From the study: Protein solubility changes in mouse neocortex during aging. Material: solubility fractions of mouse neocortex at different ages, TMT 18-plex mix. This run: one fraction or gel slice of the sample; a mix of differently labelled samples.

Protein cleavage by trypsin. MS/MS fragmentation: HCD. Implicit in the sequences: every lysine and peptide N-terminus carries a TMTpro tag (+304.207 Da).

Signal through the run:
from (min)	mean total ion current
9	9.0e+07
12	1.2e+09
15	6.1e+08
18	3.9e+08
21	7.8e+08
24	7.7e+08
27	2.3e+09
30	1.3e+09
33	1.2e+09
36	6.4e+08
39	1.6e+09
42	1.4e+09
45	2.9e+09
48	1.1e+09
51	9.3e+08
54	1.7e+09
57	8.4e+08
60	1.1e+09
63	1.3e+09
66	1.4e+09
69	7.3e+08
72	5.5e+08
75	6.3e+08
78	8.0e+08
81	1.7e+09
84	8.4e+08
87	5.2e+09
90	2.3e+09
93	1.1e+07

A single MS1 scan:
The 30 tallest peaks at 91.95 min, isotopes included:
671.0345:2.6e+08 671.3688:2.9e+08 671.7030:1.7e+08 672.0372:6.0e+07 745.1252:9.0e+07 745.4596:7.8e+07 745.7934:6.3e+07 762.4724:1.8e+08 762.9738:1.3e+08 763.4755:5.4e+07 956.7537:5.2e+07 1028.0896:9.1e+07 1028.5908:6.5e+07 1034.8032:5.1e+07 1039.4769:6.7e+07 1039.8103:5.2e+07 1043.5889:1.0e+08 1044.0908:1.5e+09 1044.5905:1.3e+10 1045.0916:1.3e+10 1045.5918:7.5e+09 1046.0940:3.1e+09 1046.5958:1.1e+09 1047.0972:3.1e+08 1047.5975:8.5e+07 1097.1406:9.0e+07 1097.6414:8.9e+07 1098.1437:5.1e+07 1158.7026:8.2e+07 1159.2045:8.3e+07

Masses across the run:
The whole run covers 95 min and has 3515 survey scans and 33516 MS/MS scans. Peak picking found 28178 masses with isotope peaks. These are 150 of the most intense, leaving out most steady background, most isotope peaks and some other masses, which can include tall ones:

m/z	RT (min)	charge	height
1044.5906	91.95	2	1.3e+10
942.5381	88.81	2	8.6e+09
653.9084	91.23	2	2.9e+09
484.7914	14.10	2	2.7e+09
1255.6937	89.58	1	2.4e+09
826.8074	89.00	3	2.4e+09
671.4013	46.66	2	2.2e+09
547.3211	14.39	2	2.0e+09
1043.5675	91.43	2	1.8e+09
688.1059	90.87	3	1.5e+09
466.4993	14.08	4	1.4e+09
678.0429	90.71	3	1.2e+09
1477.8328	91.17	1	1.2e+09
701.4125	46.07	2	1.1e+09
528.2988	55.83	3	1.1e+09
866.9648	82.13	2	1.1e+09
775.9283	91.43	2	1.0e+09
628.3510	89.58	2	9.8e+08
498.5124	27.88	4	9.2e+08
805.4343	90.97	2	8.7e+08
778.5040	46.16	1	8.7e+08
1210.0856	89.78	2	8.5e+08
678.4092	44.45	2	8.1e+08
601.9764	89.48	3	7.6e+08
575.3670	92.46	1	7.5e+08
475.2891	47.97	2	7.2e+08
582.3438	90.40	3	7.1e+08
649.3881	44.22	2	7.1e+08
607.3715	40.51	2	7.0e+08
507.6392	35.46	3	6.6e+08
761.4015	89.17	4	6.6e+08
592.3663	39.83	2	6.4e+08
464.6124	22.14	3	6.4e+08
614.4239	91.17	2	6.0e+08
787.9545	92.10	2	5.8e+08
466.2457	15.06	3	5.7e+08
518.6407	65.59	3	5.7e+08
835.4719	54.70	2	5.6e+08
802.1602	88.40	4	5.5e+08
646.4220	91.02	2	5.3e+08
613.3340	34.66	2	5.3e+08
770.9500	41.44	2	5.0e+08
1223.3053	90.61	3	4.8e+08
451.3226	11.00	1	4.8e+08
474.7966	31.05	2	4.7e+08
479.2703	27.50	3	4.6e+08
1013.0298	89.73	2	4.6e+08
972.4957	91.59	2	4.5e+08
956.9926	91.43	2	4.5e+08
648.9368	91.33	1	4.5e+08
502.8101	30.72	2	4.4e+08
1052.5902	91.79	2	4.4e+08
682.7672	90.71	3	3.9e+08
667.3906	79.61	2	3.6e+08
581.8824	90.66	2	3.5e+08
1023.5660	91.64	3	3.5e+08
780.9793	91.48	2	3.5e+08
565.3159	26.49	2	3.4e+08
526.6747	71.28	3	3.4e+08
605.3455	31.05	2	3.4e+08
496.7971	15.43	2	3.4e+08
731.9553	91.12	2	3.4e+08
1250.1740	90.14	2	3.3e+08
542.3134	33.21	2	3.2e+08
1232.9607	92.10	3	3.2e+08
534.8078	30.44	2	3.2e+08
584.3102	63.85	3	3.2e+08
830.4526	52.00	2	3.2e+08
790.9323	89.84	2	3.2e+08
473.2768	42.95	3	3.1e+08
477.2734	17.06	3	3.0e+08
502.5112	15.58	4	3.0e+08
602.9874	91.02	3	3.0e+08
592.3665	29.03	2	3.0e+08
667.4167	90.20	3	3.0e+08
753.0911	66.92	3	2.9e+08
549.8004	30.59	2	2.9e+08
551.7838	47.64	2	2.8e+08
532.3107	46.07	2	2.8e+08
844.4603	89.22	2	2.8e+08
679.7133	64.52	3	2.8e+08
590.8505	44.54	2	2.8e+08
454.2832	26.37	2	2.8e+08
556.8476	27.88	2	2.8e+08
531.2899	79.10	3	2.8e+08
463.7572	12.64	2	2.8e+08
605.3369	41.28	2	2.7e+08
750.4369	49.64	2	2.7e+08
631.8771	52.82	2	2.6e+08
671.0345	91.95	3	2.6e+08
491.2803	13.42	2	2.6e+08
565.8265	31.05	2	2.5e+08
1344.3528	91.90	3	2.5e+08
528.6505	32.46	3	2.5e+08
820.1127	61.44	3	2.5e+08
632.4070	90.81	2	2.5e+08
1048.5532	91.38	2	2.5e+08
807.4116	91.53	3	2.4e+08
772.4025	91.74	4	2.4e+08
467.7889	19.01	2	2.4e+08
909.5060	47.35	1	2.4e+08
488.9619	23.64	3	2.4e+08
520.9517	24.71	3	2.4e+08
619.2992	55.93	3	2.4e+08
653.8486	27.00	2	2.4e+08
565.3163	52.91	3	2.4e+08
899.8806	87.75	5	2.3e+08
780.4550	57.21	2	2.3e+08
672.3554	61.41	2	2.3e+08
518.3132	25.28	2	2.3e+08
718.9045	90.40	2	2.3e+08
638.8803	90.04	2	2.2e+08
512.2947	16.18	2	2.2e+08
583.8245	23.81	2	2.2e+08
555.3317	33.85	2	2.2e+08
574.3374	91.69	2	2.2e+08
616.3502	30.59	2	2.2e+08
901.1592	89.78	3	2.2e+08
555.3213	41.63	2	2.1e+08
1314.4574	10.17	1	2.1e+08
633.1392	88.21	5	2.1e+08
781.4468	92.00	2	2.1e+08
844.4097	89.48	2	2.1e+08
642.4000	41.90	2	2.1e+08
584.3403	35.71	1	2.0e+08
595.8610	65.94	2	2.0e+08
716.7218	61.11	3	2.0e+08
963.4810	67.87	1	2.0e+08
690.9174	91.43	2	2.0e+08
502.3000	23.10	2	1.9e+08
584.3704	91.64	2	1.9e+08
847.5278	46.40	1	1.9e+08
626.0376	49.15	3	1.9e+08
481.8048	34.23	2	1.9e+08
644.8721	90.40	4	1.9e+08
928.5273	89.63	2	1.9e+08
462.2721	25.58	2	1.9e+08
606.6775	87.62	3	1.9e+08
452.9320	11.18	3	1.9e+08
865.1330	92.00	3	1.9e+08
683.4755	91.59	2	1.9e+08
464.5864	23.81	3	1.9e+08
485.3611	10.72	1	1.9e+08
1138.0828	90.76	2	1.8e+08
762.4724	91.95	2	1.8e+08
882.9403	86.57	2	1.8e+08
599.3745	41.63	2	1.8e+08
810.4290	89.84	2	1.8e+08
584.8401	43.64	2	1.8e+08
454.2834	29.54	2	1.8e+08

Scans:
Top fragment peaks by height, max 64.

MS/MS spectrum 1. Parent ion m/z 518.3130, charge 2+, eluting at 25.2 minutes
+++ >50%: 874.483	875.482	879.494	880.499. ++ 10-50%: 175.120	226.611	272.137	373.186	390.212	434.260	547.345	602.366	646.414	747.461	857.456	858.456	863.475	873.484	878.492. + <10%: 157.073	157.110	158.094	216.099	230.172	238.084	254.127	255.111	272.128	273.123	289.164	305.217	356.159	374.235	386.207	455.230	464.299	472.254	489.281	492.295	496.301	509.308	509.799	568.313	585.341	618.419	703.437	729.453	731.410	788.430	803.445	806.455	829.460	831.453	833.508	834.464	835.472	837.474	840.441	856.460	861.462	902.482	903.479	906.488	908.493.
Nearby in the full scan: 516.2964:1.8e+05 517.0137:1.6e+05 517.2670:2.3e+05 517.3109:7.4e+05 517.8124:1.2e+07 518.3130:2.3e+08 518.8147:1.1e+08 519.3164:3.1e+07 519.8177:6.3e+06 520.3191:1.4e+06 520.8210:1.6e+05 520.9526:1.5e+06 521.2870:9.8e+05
Candidates, best first: {"ELVGRAS": "95%"}
What each peak is: 305.217 -> cleaved tag | 373.186 -> y4-NH3 | 390.212 -> y4 | 434.260 -> b1 | 472.254 -> y5-NH3 | 489.281 -> y5 | 509.308 -> parent-H2O 2+ | 509.799 -> parent-NH3 2+ | 547.345 -> b2 | 585.341 -> y6-NH3 | 602.366 -> y6 | 618.419 -> a3 | 646.414 -> b3 | 703.437 -> b4

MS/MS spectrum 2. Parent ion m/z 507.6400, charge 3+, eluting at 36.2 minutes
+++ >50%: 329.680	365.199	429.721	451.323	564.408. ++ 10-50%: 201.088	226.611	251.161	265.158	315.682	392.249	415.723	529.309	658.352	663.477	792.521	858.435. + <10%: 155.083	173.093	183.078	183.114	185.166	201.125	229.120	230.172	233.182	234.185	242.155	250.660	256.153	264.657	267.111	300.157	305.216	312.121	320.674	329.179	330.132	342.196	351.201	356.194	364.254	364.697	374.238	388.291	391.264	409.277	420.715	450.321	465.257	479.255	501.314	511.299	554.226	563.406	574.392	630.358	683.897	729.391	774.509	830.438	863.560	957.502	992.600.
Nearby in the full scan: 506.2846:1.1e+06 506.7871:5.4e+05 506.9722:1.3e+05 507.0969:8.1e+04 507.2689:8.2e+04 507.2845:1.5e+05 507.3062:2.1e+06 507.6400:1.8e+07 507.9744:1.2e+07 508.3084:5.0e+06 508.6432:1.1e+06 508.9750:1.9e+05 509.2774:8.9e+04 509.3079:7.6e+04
Candidates, best first: {"SHEAEVLK": "99%"}
What each peak is: 173.093 -> EA-CO internal | 183.078 -> EA-H2O internal | 201.088 -> EA internal | 201.125 -> EV-CO internal | 229.120 -> EV internal | 256.153 -> b2-H2O 2+ | 265.158 -> b2 2+ | 267.111 -> HE internal | 300.157 -> AEV internal | 305.216 -> cleaved tag | 312.121 -> EAE-H2O internal | 320.674 -> b3-H2O 2+ | 329.680 -> b3 2+ | 330.132 -> EAE internal | 356.194 -> b4-H2O 2+ | 364.254 -> a1 | 365.199 -> b4 2+ | 392.249 -> b1 | 420.715 -> b5-H2O 2+ | 429.721 -> b5 2+ | 451.323 -> y1 | 479.255 -> b6 2+ | 501.314 -> a2 | 511.299 -> b2-H2O | 529.309 -> b2 | 564.408 -> y2 | 630.358 -> a3 | 658.352 -> b3 | 663.477 -> y3 | 729.391 -> b4 | 774.509 -> y4-H2O | 792.521 -> y4 | 830.438 -> a5 | 858.435 -> b5 | 863.560 -> y5 | 957.502 -> b6 | 992.600 -> y6

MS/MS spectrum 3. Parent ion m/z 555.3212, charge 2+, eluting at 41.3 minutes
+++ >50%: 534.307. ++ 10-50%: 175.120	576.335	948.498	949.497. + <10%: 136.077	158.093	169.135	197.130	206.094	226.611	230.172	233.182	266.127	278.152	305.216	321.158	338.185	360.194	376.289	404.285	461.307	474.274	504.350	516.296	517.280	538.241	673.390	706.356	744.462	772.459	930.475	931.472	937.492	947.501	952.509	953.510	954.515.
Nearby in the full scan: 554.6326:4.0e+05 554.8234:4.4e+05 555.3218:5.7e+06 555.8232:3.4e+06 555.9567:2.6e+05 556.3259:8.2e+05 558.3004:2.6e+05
Candidates, best first: {"VGDPVYR": "99%"}
What each peak is: 136.077 -> imm(Y) | 158.093 -> y1-NH3 | 169.135 -> PV-CO internal | 175.120 -> y1 | 197.130 -> PV internal | 305.216 -> cleaved tag | 321.158 -> y2-NH3 | 338.185 -> y2 | 360.194 -> PVY internal | 376.289 -> a1 | 404.285 -> b1 | 461.307 -> b2 | 516.296 -> y4-H2O | 517.280 -> y4-NH3 | 534.307 -> y4 | 576.335 -> b3 | 673.390 -> b4 | 706.356 -> y6 | 744.462 -> a5 | 772.459 -> b5

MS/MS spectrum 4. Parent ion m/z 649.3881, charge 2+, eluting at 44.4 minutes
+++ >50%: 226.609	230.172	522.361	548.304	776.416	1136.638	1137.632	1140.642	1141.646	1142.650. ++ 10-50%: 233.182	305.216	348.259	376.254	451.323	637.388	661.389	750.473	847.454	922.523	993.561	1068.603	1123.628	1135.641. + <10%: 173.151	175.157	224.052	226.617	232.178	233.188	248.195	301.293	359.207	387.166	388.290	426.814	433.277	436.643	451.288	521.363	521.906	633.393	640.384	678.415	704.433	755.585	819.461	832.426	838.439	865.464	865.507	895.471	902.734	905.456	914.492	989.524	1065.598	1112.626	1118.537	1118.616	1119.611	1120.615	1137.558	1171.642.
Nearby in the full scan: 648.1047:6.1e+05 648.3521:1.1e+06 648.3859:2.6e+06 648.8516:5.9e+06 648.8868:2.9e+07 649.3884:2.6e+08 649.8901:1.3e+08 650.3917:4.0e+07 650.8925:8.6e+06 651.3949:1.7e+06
Candidates, best first: {"AGDIDAK": "99%"}
What each peak is: 305.216 -> cleaved tag | 348.259 -> a1 | 376.254 -> b1 | 433.277 -> b2 | 451.323 -> y1 | 522.361 -> y2 | 548.304 -> b3 | 633.393 -> a4 | 637.388 -> y3 | 640.384 -> parent-H2O 2+ | 661.389 -> b4 | 750.473 -> y4 | 776.416 -> b5 | 819.461 -> a6 | 847.454 -> b6 | 865.507 -> y5 | 922.523 -> y6

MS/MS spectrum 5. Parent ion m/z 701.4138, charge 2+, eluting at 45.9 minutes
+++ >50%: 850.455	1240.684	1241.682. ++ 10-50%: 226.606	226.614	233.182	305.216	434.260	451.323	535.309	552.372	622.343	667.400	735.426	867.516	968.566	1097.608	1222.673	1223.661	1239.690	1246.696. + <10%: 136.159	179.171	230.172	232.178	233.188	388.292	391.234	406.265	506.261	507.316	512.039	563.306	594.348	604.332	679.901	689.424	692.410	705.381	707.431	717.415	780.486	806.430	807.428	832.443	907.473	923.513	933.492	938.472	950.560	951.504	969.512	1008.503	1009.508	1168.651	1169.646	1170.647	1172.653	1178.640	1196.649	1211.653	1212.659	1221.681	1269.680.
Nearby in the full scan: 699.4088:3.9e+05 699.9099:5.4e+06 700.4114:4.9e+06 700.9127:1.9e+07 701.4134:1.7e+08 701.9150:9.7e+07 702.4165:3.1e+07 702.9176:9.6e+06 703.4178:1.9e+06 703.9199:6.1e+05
Candidates, best first: {"ETSLDTK": "99%"}
What each peak is: 305.216 -> cleaved tag | 406.265 -> a1 | 434.260 -> b1 | 451.323 -> y1 | 507.316 -> a2 | 535.309 -> b2 | 552.372 -> y2 | 594.348 -> a3 | 604.332 -> b3-H2O | 622.343 -> b3 | 667.400 -> y3 | 692.410 -> parent-H2O 2+ | 707.431 -> a4 | 717.415 -> b4-H2O | 735.426 -> b4 | 780.486 -> y4 | 832.443 -> b5-H2O | 850.455 -> b5 | 867.516 -> y5 | 923.513 -> a6 | 933.492 -> b6-H2O | 950.560 -> y6-H2O | 951.504 -> b6 | 968.566 -> y6

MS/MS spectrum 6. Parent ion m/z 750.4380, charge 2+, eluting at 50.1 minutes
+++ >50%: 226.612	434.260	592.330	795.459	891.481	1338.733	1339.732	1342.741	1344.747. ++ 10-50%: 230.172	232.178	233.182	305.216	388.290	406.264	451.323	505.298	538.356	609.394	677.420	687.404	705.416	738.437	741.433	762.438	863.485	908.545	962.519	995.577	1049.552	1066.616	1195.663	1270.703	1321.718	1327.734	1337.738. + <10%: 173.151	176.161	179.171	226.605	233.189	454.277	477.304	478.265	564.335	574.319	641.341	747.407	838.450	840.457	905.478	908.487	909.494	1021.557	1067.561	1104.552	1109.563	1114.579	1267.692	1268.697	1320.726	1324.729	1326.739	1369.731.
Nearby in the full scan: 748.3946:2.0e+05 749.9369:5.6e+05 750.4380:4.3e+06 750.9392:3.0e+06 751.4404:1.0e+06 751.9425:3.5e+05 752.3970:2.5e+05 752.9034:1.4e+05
Candidates, best first: {"EASLGEASK": "99%"}
What each peak is: 305.216 -> cleaved tag | 406.264 -> a1 | 434.260 -> b1 | 451.323 -> y1 | 477.304 -> a2 | 505.298 -> b2 | 538.356 -> y2 | 564.335 -> a3 | 574.319 -> b3-H2O | 592.330 -> b3 | 609.394 -> y3 | 677.420 -> a4 | 687.404 -> b4-H2O | 705.416 -> b4 | 738.437 -> y4 | 741.433 -> parent-H2O 2+ | 762.438 -> b5 | 795.459 -> y5 | 863.485 -> a6 | 891.481 -> b6 | 908.545 -> y6 | 962.519 -> b7 | 995.577 -> y7 | 1021.557 -> a8 | 1049.552 -> b8 | 1066.616 -> y8

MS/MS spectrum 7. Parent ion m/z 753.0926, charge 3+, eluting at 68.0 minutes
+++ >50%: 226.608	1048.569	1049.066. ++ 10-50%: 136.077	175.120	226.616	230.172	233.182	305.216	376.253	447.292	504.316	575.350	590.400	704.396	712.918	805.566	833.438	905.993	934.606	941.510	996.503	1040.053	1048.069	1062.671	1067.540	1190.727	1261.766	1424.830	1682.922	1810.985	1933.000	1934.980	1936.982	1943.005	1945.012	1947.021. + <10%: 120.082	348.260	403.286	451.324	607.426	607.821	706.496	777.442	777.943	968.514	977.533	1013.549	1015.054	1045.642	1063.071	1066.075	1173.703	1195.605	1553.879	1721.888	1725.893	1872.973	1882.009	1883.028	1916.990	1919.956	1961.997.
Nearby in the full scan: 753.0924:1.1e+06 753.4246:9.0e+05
Candidates, best first: {"AAGAEEYAQQEVVKR": "99%"}
What each peak is: 136.077 -> imm(Y) | 175.120 -> y1 | 305.216 -> cleaved tag | 348.260 -> a1 | 376.253 -> b1 | 403.286 -> y4 2+ | 447.292 -> b2 | 504.316 -> b3 | 575.350 -> b4 | 590.400 -> y2-NH3 | 607.426 -> y2 | 704.396 -> b5 | 706.496 -> y3 | 712.918 -> y9 2+ | 777.442 -> y10 2+ | 777.943 -> y10 2+ 13C | 805.566 -> y4 | 833.438 -> b6 | 905.993 -> y13 2+ | 934.606 -> y5 | 941.510 -> y14 2+ | 968.514 -> a7 | 996.503 -> b7 | 1045.642 -> y6-NH3 | 1062.671 -> y6 | 1067.540 -> b8 | 1173.703 -> y7-NH3 | 1190.727 -> y7 | 1195.605 -> b9 | 1261.766 -> y8 | 1424.830 -> y9 | 1553.879 -> y10 | 1682.922 -> y11 | 1810.985 -> y13 | 1882.009 -> y14 | 1883.028 -> y14 13C

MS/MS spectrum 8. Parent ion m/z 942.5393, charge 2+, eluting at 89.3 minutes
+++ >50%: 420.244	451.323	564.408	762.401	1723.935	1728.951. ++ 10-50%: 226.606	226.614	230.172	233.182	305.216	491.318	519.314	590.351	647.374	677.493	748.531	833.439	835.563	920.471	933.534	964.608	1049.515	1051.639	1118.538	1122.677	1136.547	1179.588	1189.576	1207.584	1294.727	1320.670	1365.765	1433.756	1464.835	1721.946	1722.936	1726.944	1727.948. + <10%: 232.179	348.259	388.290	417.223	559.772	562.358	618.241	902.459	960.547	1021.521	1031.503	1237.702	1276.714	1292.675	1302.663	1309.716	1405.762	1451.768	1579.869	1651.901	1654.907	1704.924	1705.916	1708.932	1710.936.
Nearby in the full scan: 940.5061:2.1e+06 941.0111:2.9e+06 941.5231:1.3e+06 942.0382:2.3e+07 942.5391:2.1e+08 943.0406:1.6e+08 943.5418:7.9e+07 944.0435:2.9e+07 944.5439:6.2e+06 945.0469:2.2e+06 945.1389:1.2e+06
Candidates, best first: {"DVAGDASESALLK": "99%"}
What each peak is: 305.216 -> cleaved tag | 420.244 -> b1 | 451.323 -> y1 | 491.318 -> a2 | 519.314 -> b2 | 562.358 -> a3 | 564.408 -> y2 | 590.351 -> b3 | 647.374 -> b4 | 677.493 -> y3 | 748.531 -> y4 | 762.401 -> b5 | 833.439 -> b6 | 835.563 -> y5 | 902.459 -> b7-H2O | 920.471 -> b7 | 933.534 -> parent-H2O 2+ | 964.608 -> y6 | 1021.521 -> a8 | 1031.503 -> b8-H2O | 1049.515 -> b8 | 1051.639 -> y7 | 1118.538 -> b9-H2O | 1122.677 -> y8 | 1136.547 -> b9 | 1179.588 -> a10 | 1189.576 -> b10-H2O | 1207.584 -> b10 | 1237.702 -> y9 | 1276.714 -> y10-H2O | 1292.675 -> a11 | 1294.727 -> y10 | 1302.663 -> b11-H2O | 1320.670 -> b11 | 1365.765 -> y11 | 1405.762 -> a12 | 1433.756 -> b12 | 1464.835 -> y12

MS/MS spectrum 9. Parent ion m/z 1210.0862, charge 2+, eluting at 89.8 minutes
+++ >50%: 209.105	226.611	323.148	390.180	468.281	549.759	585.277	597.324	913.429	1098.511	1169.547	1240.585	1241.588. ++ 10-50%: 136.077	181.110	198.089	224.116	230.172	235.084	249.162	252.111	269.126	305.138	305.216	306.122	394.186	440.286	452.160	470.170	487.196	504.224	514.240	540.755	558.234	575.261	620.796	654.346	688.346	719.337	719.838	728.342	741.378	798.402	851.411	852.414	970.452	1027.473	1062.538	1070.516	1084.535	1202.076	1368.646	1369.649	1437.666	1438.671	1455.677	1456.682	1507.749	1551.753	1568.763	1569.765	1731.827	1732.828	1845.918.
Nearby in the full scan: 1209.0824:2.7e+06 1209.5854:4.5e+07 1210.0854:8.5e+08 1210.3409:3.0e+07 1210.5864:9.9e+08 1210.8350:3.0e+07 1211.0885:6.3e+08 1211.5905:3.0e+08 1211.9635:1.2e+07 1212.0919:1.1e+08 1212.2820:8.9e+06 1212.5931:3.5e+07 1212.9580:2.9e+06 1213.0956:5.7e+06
Candidates, best first: {"YEGSGDGGAAAQSLYIANHAY": "99%"}
What each peak is: 136.077 -> imm(Y) | 181.110 -> HA-CO internal | 209.105 -> HA internal | 224.116 -> NH-CO internal | 252.111 -> NH internal | 305.216 -> cleaved tag | 323.148 -> ANH internal | 390.180 -> y3 | 394.186 -> ANHA internal | 440.286 -> a1 | 468.281 -> b1 | 487.196 -> y4-NH3 | 504.224 -> y4 | 558.234 -> y5-NH3 | 575.261 -> y5 | 597.324 -> b2 | 654.346 -> b3 | 688.346 -> y6 | 741.378 -> b4 | 798.402 -> b5 | 851.411 -> y7 | 852.414 -> y7 13C | 913.429 -> b6 | 970.452 -> b7 | 1027.473 -> b8 | 1070.516 -> a9 | 1098.511 -> b9 | 1169.547 -> b10 | 1240.585 -> b11 | 1241.588 -> b11 13C | 1368.646 -> b12 | 1369.649 -> b12 13C | 1437.666 -> b13-H2O | 1438.671 -> b13-H2O 13C | 1455.677 -> b13 | 1456.682 -> b13 13C | 1568.763 -> b14 | 1569.765 -> b14 13C | 1731.827 -> b15 | 1732.828 -> b15 13C

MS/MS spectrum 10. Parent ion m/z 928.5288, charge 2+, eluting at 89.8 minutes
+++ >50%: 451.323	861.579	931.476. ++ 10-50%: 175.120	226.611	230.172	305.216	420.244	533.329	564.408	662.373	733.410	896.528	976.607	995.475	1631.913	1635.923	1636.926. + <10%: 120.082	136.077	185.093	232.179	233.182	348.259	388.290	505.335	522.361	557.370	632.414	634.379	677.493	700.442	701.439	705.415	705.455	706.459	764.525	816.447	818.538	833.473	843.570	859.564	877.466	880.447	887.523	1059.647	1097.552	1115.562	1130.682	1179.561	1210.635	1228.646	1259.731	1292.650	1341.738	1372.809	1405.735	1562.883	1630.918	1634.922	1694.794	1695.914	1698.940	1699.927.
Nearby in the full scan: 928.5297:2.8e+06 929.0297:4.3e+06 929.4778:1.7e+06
Candidates, best first: {"DIEAM(ox)DPSILK": "99%"}
What each peak is: 185.093 -> PS internal | 305.216 -> cleaved tag | 420.244 -> b1 | 451.323 -> y1 | 505.335 -> a2 | 533.329 -> b2 | 564.408 -> y2 | 634.379 -> a3 | 662.373 -> b3 | 677.493 -> y3 | 705.415 -> a4 | 733.410 -> b4 | 764.525 -> y4 | 816.447 -> b5-CH4SO | 843.570 -> y5-H2O | 861.579 -> y5 | 880.447 -> b5 | 896.528 -> parent-CH4SO 2+ | 931.476 -> b6-CH4SO | 976.607 -> y6 | 995.475 -> b6 | 1059.647 -> y7-CH4SO | 1115.562 -> b8-CH4SO | 1130.682 -> y8-CH4SO | 1179.561 -> b8 | 1228.646 -> b9-CH4SO | 1259.731 -> y9-CH4SO | 1292.650 -> b9 | 1341.738 -> b10-CH4SO | 1372.809 -> y10-CH4SO | 1405.735 -> b10

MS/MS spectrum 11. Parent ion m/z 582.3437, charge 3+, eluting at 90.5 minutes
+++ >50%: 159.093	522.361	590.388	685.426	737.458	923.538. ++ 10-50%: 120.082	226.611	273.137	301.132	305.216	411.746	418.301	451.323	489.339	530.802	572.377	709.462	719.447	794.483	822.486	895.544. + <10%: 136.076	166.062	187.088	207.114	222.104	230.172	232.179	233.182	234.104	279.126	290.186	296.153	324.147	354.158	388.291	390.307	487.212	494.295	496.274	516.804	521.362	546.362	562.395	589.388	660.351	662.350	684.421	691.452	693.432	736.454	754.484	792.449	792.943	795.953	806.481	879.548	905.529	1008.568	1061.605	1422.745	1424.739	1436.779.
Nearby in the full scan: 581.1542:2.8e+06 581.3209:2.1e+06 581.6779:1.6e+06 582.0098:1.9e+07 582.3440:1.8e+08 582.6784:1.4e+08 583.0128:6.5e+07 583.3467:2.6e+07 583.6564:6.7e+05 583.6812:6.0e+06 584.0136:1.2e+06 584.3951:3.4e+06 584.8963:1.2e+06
Candidates, best first: {"LATFWHYAK": "99%"}
What each peak is: 120.082 -> imm(F) | 136.076 -> imm(Y) | 159.093 -> imm(W) | 273.137 -> HY-CO internal | 296.153 -> WH-CO internal | 301.132 -> HY internal | 305.216 -> cleaved tag | 324.147 -> WH internal | 390.307 -> a1 | 411.746 -> y4 2+ | 418.301 -> b1 | 451.323 -> y1 | 487.212 -> WHY internal | 489.339 -> b2 | 496.274 -> y5-NH3 2+ | 522.361 -> y2 | 530.802 -> b6 2+ | 562.395 -> a3 | 572.377 -> b3-H2O | 590.388 -> b3 | 685.426 -> y3 | 709.462 -> a4 | 719.447 -> b4-H2O | 737.458 -> b4 | 822.486 -> y4 | 895.544 -> a5 | 905.529 -> b5-H2O | 923.538 -> b5 | 1008.568 -> y5

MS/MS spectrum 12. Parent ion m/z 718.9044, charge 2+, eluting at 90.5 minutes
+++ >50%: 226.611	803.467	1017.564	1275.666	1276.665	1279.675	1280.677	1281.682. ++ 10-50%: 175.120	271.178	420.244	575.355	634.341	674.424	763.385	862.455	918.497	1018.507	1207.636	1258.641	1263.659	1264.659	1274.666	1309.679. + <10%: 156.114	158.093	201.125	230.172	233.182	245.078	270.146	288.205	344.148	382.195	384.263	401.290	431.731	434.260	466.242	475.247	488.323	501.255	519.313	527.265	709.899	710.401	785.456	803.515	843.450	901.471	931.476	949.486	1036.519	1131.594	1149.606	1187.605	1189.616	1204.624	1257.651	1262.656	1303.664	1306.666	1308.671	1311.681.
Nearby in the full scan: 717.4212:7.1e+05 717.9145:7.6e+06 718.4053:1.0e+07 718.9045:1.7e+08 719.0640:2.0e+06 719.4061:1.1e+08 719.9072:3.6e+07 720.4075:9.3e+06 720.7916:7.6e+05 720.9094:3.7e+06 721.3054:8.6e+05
Candidates, best first: {"DVDEVSSLLR": "99%"}
What each peak is: 158.093 -> y1-NH3 | 175.120 -> y1 | 201.125 -> SL internal | 245.078 -> DE internal | 271.178 -> y2-NH3 | 288.205 -> y2 | 344.148 -> VDE internal | 384.263 -> y3-NH3 | 401.290 -> y3 | 420.244 -> b1 | 488.323 -> y4 | 519.313 -> b2 | 575.355 -> y5 | 634.341 -> b3 | 674.424 -> y6 | 709.899 -> parent-H2O 2+ | 763.385 -> b4 | 785.456 -> y7-H2O | 803.467 -> y7 | 862.455 -> b5 | 901.471 -> y8-NH3 | 918.497 -> y8 | 931.476 -> b6-H2O | 949.486 -> b6 | 1017.564 -> y9 | 1018.507 -> b7-H2O | 1036.519 -> b7 | 1131.594 -> b8-H2O | 1149.606 -> b8

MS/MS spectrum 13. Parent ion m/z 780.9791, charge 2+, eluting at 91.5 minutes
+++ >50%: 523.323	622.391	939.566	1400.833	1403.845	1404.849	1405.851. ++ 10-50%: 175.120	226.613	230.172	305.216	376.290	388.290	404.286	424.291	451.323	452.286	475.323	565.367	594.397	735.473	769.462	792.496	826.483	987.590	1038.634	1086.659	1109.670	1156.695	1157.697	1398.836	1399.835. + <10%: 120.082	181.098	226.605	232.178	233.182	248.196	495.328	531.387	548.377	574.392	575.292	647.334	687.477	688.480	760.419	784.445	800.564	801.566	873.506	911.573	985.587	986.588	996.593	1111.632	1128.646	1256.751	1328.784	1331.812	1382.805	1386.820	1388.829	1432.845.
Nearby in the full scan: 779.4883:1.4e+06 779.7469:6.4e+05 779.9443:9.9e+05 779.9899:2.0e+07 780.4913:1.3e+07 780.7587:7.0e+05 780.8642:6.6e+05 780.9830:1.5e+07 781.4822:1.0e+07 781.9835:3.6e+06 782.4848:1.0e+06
Candidates, best first: {"FAVFGLGNK": "99%"}
What each peak is: 120.082 -> imm(F) | 305.216 -> cleaved tag | 424.291 -> a1 | 451.323 -> y1 | 452.286 -> b1 | 495.328 -> a2 | 523.323 -> b2 | 565.367 -> y2 | 594.397 -> a3 | 622.391 -> b3 | 735.473 -> y4 | 769.462 -> b4 | 792.496 -> y5 | 826.483 -> b5 | 911.573 -> a6 | 939.566 -> b6 | 996.593 -> b7 | 1038.634 -> y7 | 1109.670 -> y8

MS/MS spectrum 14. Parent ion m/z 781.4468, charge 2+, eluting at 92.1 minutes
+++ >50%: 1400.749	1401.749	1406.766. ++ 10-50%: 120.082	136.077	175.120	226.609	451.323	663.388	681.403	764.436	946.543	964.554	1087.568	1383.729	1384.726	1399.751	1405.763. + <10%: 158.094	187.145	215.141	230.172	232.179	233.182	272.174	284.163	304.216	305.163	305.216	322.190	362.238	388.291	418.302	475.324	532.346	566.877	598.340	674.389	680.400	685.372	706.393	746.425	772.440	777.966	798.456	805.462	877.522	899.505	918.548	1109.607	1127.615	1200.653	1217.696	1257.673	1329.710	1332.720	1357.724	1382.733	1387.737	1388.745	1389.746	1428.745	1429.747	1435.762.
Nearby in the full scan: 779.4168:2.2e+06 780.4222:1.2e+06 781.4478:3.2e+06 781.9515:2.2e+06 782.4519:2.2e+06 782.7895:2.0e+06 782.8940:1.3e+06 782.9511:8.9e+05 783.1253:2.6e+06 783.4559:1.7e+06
Candidates, best first: {"GLGMTLSYLFR": "99%"}
What each peak is: 120.082 -> imm(F) | 136.077 -> imm(Y) | 158.094 -> y1-NH3 | 175.120 -> y1 | 305.163 -> y2-NH3 | 305.216 -> cleaved tag | 322.190 -> y2 | 362.238 -> b1 | 475.324 -> b2 | 532.346 -> b3 | 598.340 -> y4 | 663.388 -> b4 | 685.372 -> y5 | 746.425 -> b5-H2O | 764.436 -> b5 | 772.440 -> parent-H2O 2+ | 798.456 -> y6 | 877.522 -> b6 | 899.505 -> y7 | 946.543 -> b7-H2O | 964.554 -> b7 | 1087.568 -> y9 | 1109.607 -> b8-H2O | 1127.615 -> b8 | 1200.653 -> y10

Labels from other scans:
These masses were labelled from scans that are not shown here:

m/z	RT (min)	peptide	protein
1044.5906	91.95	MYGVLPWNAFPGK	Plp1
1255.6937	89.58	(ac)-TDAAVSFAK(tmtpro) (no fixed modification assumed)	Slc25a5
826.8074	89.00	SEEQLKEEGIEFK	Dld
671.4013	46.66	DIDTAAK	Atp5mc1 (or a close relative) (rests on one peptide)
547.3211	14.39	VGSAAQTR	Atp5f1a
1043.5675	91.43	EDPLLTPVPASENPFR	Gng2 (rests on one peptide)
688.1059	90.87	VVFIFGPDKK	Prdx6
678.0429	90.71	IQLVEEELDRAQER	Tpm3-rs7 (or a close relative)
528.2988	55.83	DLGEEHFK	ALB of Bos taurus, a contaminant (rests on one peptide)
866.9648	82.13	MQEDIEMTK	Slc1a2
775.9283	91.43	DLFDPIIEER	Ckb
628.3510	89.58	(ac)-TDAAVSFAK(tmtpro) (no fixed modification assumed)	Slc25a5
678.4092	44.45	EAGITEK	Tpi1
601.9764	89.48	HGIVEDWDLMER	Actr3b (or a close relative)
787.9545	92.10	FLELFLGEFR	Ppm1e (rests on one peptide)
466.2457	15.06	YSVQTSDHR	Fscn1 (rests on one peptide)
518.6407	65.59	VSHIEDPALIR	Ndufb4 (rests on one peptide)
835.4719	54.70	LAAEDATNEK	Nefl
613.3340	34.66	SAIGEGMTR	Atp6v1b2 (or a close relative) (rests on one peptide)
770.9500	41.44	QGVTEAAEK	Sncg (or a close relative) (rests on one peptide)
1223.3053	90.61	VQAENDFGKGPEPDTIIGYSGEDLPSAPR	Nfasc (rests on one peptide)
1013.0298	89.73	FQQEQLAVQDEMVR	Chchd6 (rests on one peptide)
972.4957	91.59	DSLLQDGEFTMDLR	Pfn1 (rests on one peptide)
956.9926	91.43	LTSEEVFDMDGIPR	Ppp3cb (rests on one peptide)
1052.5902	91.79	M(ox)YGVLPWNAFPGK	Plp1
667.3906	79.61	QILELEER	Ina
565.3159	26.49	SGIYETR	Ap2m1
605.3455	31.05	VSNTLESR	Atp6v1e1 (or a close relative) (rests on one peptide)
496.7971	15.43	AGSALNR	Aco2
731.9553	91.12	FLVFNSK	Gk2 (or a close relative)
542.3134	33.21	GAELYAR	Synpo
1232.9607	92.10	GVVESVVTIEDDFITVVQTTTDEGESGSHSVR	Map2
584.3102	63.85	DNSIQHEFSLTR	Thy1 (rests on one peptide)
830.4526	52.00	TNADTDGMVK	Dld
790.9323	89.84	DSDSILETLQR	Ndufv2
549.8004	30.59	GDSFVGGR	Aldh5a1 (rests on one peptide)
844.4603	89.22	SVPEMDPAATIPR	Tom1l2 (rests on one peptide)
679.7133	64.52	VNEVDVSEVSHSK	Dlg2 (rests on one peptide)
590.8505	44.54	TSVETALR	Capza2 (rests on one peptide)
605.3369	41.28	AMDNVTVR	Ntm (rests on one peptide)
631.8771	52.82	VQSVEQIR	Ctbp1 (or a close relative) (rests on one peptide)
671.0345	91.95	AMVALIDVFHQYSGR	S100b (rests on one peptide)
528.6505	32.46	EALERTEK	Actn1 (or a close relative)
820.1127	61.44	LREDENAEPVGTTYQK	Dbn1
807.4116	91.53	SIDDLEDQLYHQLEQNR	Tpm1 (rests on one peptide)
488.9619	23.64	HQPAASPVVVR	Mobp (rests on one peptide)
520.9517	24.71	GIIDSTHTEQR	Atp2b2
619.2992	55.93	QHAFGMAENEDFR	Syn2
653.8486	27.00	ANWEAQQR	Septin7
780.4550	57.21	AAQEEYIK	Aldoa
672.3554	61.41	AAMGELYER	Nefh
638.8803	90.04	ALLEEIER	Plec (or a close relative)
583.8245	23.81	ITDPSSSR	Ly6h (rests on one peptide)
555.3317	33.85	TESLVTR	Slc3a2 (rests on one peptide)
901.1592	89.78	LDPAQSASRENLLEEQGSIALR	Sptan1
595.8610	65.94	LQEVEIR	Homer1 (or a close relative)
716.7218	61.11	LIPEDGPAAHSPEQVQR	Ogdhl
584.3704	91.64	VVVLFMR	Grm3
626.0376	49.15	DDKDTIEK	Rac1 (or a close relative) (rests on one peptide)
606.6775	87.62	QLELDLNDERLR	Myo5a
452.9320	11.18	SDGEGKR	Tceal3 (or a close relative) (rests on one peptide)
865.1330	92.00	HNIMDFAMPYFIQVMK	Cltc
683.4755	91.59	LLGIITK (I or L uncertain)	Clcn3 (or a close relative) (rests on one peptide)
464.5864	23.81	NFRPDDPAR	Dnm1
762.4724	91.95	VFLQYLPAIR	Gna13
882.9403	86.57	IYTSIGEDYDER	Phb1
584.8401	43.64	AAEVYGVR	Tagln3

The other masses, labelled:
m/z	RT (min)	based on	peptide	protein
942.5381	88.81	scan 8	DVAGDASESALLK	Atp1a3
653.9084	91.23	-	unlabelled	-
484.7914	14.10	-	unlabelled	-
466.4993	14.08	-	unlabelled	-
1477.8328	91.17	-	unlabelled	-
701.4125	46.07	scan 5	ETSLDTK	Gfap
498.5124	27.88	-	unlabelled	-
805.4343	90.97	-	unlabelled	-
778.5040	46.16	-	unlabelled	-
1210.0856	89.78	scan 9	YEGSGDGGAAAQSLYIANHAY	Aldoc
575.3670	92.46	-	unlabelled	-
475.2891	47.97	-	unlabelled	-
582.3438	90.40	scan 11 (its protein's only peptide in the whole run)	LATFWHYAK	Atp5mg (rests on one peptide)
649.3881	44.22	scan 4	AGDIDAK	Ncdn
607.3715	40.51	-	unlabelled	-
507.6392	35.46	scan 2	SHEAEVLK	Stmn1
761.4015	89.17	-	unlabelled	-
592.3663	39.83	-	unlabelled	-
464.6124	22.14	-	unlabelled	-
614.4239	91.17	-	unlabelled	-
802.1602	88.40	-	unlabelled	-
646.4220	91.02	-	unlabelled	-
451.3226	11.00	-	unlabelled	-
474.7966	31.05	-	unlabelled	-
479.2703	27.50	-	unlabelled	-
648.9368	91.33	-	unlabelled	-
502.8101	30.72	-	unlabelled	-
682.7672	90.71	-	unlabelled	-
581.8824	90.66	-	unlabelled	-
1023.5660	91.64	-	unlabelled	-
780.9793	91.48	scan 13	FAVFGLGNK	Por
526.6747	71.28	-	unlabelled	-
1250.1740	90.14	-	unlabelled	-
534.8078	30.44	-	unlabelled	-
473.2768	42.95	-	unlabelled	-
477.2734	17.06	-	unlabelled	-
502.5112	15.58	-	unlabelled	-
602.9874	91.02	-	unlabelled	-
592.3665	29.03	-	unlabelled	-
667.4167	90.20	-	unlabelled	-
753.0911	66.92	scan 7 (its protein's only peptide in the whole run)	AAGAEEYAQQEVVKR	Cnp (rests on one peptide)
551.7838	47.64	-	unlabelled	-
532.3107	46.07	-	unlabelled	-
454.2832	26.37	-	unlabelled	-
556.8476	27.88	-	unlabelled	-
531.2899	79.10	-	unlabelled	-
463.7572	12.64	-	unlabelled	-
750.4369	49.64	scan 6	EASLGEASK	Sptbn1
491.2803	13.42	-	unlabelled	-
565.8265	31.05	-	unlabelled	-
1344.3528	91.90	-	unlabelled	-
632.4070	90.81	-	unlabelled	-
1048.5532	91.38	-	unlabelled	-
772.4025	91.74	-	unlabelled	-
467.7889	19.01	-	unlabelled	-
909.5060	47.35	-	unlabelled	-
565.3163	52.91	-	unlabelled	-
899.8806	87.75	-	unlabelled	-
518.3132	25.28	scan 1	ELVGRAS	Diaph1
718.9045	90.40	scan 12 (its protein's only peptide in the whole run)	DVDEVSSLLR	Cct8 (rests on one peptide)
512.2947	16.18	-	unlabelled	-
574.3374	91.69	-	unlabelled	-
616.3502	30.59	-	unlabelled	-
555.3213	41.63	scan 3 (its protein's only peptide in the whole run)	VGDPVYR	Mtarc2 (rests on one peptide)
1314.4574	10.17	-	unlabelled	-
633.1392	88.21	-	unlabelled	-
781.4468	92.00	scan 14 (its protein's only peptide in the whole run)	GLGMTLSYLFR	Ndufs8 (rests on one peptide)
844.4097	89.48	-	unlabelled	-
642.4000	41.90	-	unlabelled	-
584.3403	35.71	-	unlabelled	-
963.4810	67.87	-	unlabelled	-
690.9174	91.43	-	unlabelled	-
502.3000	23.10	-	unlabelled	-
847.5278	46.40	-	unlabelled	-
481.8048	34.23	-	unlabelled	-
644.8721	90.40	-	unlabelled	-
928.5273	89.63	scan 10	DIEAM(ox)DPSILK	Nsf
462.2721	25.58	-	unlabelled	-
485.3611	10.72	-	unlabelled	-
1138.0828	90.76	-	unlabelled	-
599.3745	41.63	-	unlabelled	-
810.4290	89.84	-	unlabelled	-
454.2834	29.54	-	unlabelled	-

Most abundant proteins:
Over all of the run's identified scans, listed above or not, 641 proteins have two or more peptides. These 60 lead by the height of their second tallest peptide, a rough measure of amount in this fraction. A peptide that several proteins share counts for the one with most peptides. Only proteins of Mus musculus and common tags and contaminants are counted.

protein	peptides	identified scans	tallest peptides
Dihydrolipoyl dehydrogenase, mitochondrial (Dld, O08749)	3	51	2.4e+09 3.2e+08 9.7e+06
Spectrin alpha chain, non-erythrocytic 1 (Sptan1, P16546)	12	27	6.3e+08 2.2e+08 9.5e+07
Fructose-bisphosphate aldolase A (Aldoa, P05064)	4	22	2.3e+08 1.9e+08 1.1e+07
Neurofilament light polypeptide (Nefl, P08551)	6	18	5.6e+08 1.7e+08 3.4e+07
Plectin (Plec, Q9QXS1)	16	37	2.2e+08 1.6e+08 1.1e+08
Lamin-B1 (Lmnb1, P14733)	2	11	1.7e+08 1.6e+08
Alpha-actinin-1 (Actn1, Q7TPR4)	4	17	2.5e+08 1.5e+08 1.4e+07
Heat shock protein HSP 90-beta (Hsp90ab1, P11499)	4	76	1.7e+08 1.3e+08 6.2e+05
AP-2 complex subunit mu (Ap2m1, P84091)	2	6	3.4e+08 1.3e+08
Homer protein homolog 1 (Homer1, Q9Z2Y3)	2	7	2.0e+08 1.2e+08
Neurofilament heavy polypeptide (Nefh, P19246)	5	41	2.3e+08 1.1e+08 4.3e+07
IQ motif and SEC7 domain-containing protein 2 (Iqsec2, Q5DU25)	6	23	1.4e+08 1.1e+08 4.2e+07
Sodium/potassium-transporting ATPase subunit alpha-3 (Atp1a3, Q6PIC6)	5	20	8.6e+09 1.1e+08 5.3e+07
Creatine kinase B-type (Ckb, Q04447)	2	8	1.0e+09 9.9e+07
Septin-7 (Septin7, O55131)	4	30	2.4e+08 9.7e+07 3.1e+07
Plasma membrane calcium-transporting ATPase 2 (Atp2b2, Q9R0K7)	6	30	2.4e+08 9.3e+07 6.9e+07
Small ribosomal subunit protein uS11 (Rps14, P62264)	2	10	1.1e+08 9.0e+07
Ataxin-10 (Atxn10, P28658)	3	5	9.0e+07 8.9e+07 3.8e+05
Vesicle-fusing ATPase (Nsf, P46460)	5	18	1.9e+08 8.4e+07 3.5e+07
Myelin-associated glycoprotein (Mag, P20917)	2	9	8.1e+07 7.2e+07
G protein-regulated inducer of neurite outgrowth 1 (Gprin1, Q3UNH4)	10	39	1.0e+08 7.1e+07 5.4e+07
Microtubule-associated protein 2 (Map2, P20357)	14	73	3.2e+08 6.8e+07 3.9e+07
Citrate synthase, mitochondrial (Cs, Q9CZU6)	3	6	1.1e+09 6.7e+07 6.2e+05
Disks large-associated protein 3 (Dlgap3, Q6PFD5)	2	7	1.5e+08 6.3e+07
Membrane-associated progesterone receptor component 1 (Pgrmc1, O55022)	3	7	6.5e+07 6.2e+07 2.4e+07
2-oxoglutarate dehydrogenase-like, mitochondrial (Ogdhl, E9Q7L0)	3	19	2.0e+08 6.0e+07 3.0e+05
Rho-associated protein kinase 2 (Rock2, P70336)	7	21	1.0e+08 5.9e+07 2.6e+06
ADP/ATP translocase 2 (Slc25a5, P51881)	4	10	9.8e+08 5.9e+07 1.5e+07
Heterogeneous nuclear ribonucleoprotein L (Hnrnpl, G5E924)	3	13	1.3e+08 5.7e+07 1.0e+06
AP-2 complex subunit alpha-1 (Ap2a1, P17426)	3	6	8.0e+07 5.5e+07 2.0e+07
Clathrin heavy chain 1 (Cltc, Q68FD5)	7	9	1.9e+08 5.2e+07 2.1e+07
Actin-related protein 3B (Actr3b, Q641P0)	3	14	7.6e+08 5.0e+07 3.8e+05
Alpha-internexin (Ina, P46660)	5	22	3.6e+08 4.8e+07 4.7e+07
Excitatory amino acid transporter 2 (Slc1a2, P43006)	2	231	1.1e+09 4.7e+07
ATP synthase F(1) complex subunit alpha, mitochondrial (Atp5f1a, Q03265)	4	16	2.0e+09 4.6e+07 1.1e+07
Protein phosphatase 3 catalytic subunit alpha (Ppp3ca, P63328)	5	28	5.3e+08 4.5e+07 1.5e+07
Succinate dehydrogenase [ubiquinone] flavoprotein subunit, mitochondrial (Sdha, Q8K2B3)	4	26	1.2e+08 4.4e+07 1.9e+06
Vimentin (Vim, P20152)	4	13	1.2e+08 4.2e+07 1.1e+06
Spectrin beta chain, non-erythrocytic 1 (Sptbn1, Q62261)	12	85	2.7e+08 4.1e+07 2.8e+07
NADPH--cytochrome P450 reductase (Por, P37040)	3	9	3.5e+08 4.1e+07 8.1e+06
Valine--tRNA ligase (Vars1, Q9Z1Q9)	4	15	4.7e+07 4.0e+07 1.4e+07
Heterogeneous nuclear ribonucleoprotein M (Hnrnpm, Q9D0E1)	5	16	6.8e+07 3.9e+07 9.9e+06
Ras-related protein Rab-6A (Rab6a, P35279)	4	6	6.9e+07 3.7e+07 5.2e+06
1-phosphatidylinositol 4,5-bisphosphate phosphodiesterase beta-1 (Plcb1, Q9Z1B3)	3	20	5.2e+07 3.5e+07 3.5e+07
SLIT-ROBO Rho GTPase-activating protein 3 (Srgap3, Q812A2)	2	10	5.5e+07 3.5e+07
Fructose-bisphosphate aldolase C (Aldoc, P05063)	3	16	8.5e+08 3.3e+07 1.8e+06
Sideroflexin-3 (Sfxn3, Q91V61)	2	5	1.0e+08 3.3e+07
Cytochrome b-c1 complex subunit 7 (Uqcrb, Q9D855)	3	14	9.2e+07 3.2e+07 1.4e+06
Rho guanine nucleotide exchange factor 2 (Arhgef2, Q60875)	4	10	1.6e+08 3.1e+07 8.8e+06
Stathmin (Stmn1, P54227)	4	17	6.6e+08 3.0e+07 1.5e+06
Proteasome subunit beta type-7 (Psmb7, P70195)	2	10	3.0e+07 3.0e+07
Plasma membrane calcium-transporting ATPase 4 (Atp2b4, Q6Q477)	2	7	1.3e+08 3.0e+07
Prelamin-A/C (Lmna, P48678)	6	23	7.9e+07 2.8e+07 2.1e+06
Cytoskeleton-associated protein 5 (Ckap5, A2AGT5)	5	13	4.0e+07 2.8e+07 1.7e+07
Aconitate hydratase, mitochondrial (Aco2, Q99KI0)	5	14	3.4e+08 2.7e+07 1.2e+07
Cytoplasmic dynein 1 heavy chain 1 (Dync1h1, Q9JHU4)	12	25	7.9e+07 2.6e+07 4.8e+06
Myosin-14 (Myh14, Q6URW6)	5	13	3.0e+07 2.6e+07 1.2e+07
Aspartate aminotransferase, cytoplasmic (Got1, P05201)	2	8	3.1e+07 2.6e+07
AMP deaminase 2 (Ampd2, Q9DBT5)	3	6	7.8e+07 2.6e+07 1.9e+06
Glycerol kinase 2 (Gk2, Q9WU65) (or a close relative)	2	3	3.4e+08 2.5e+07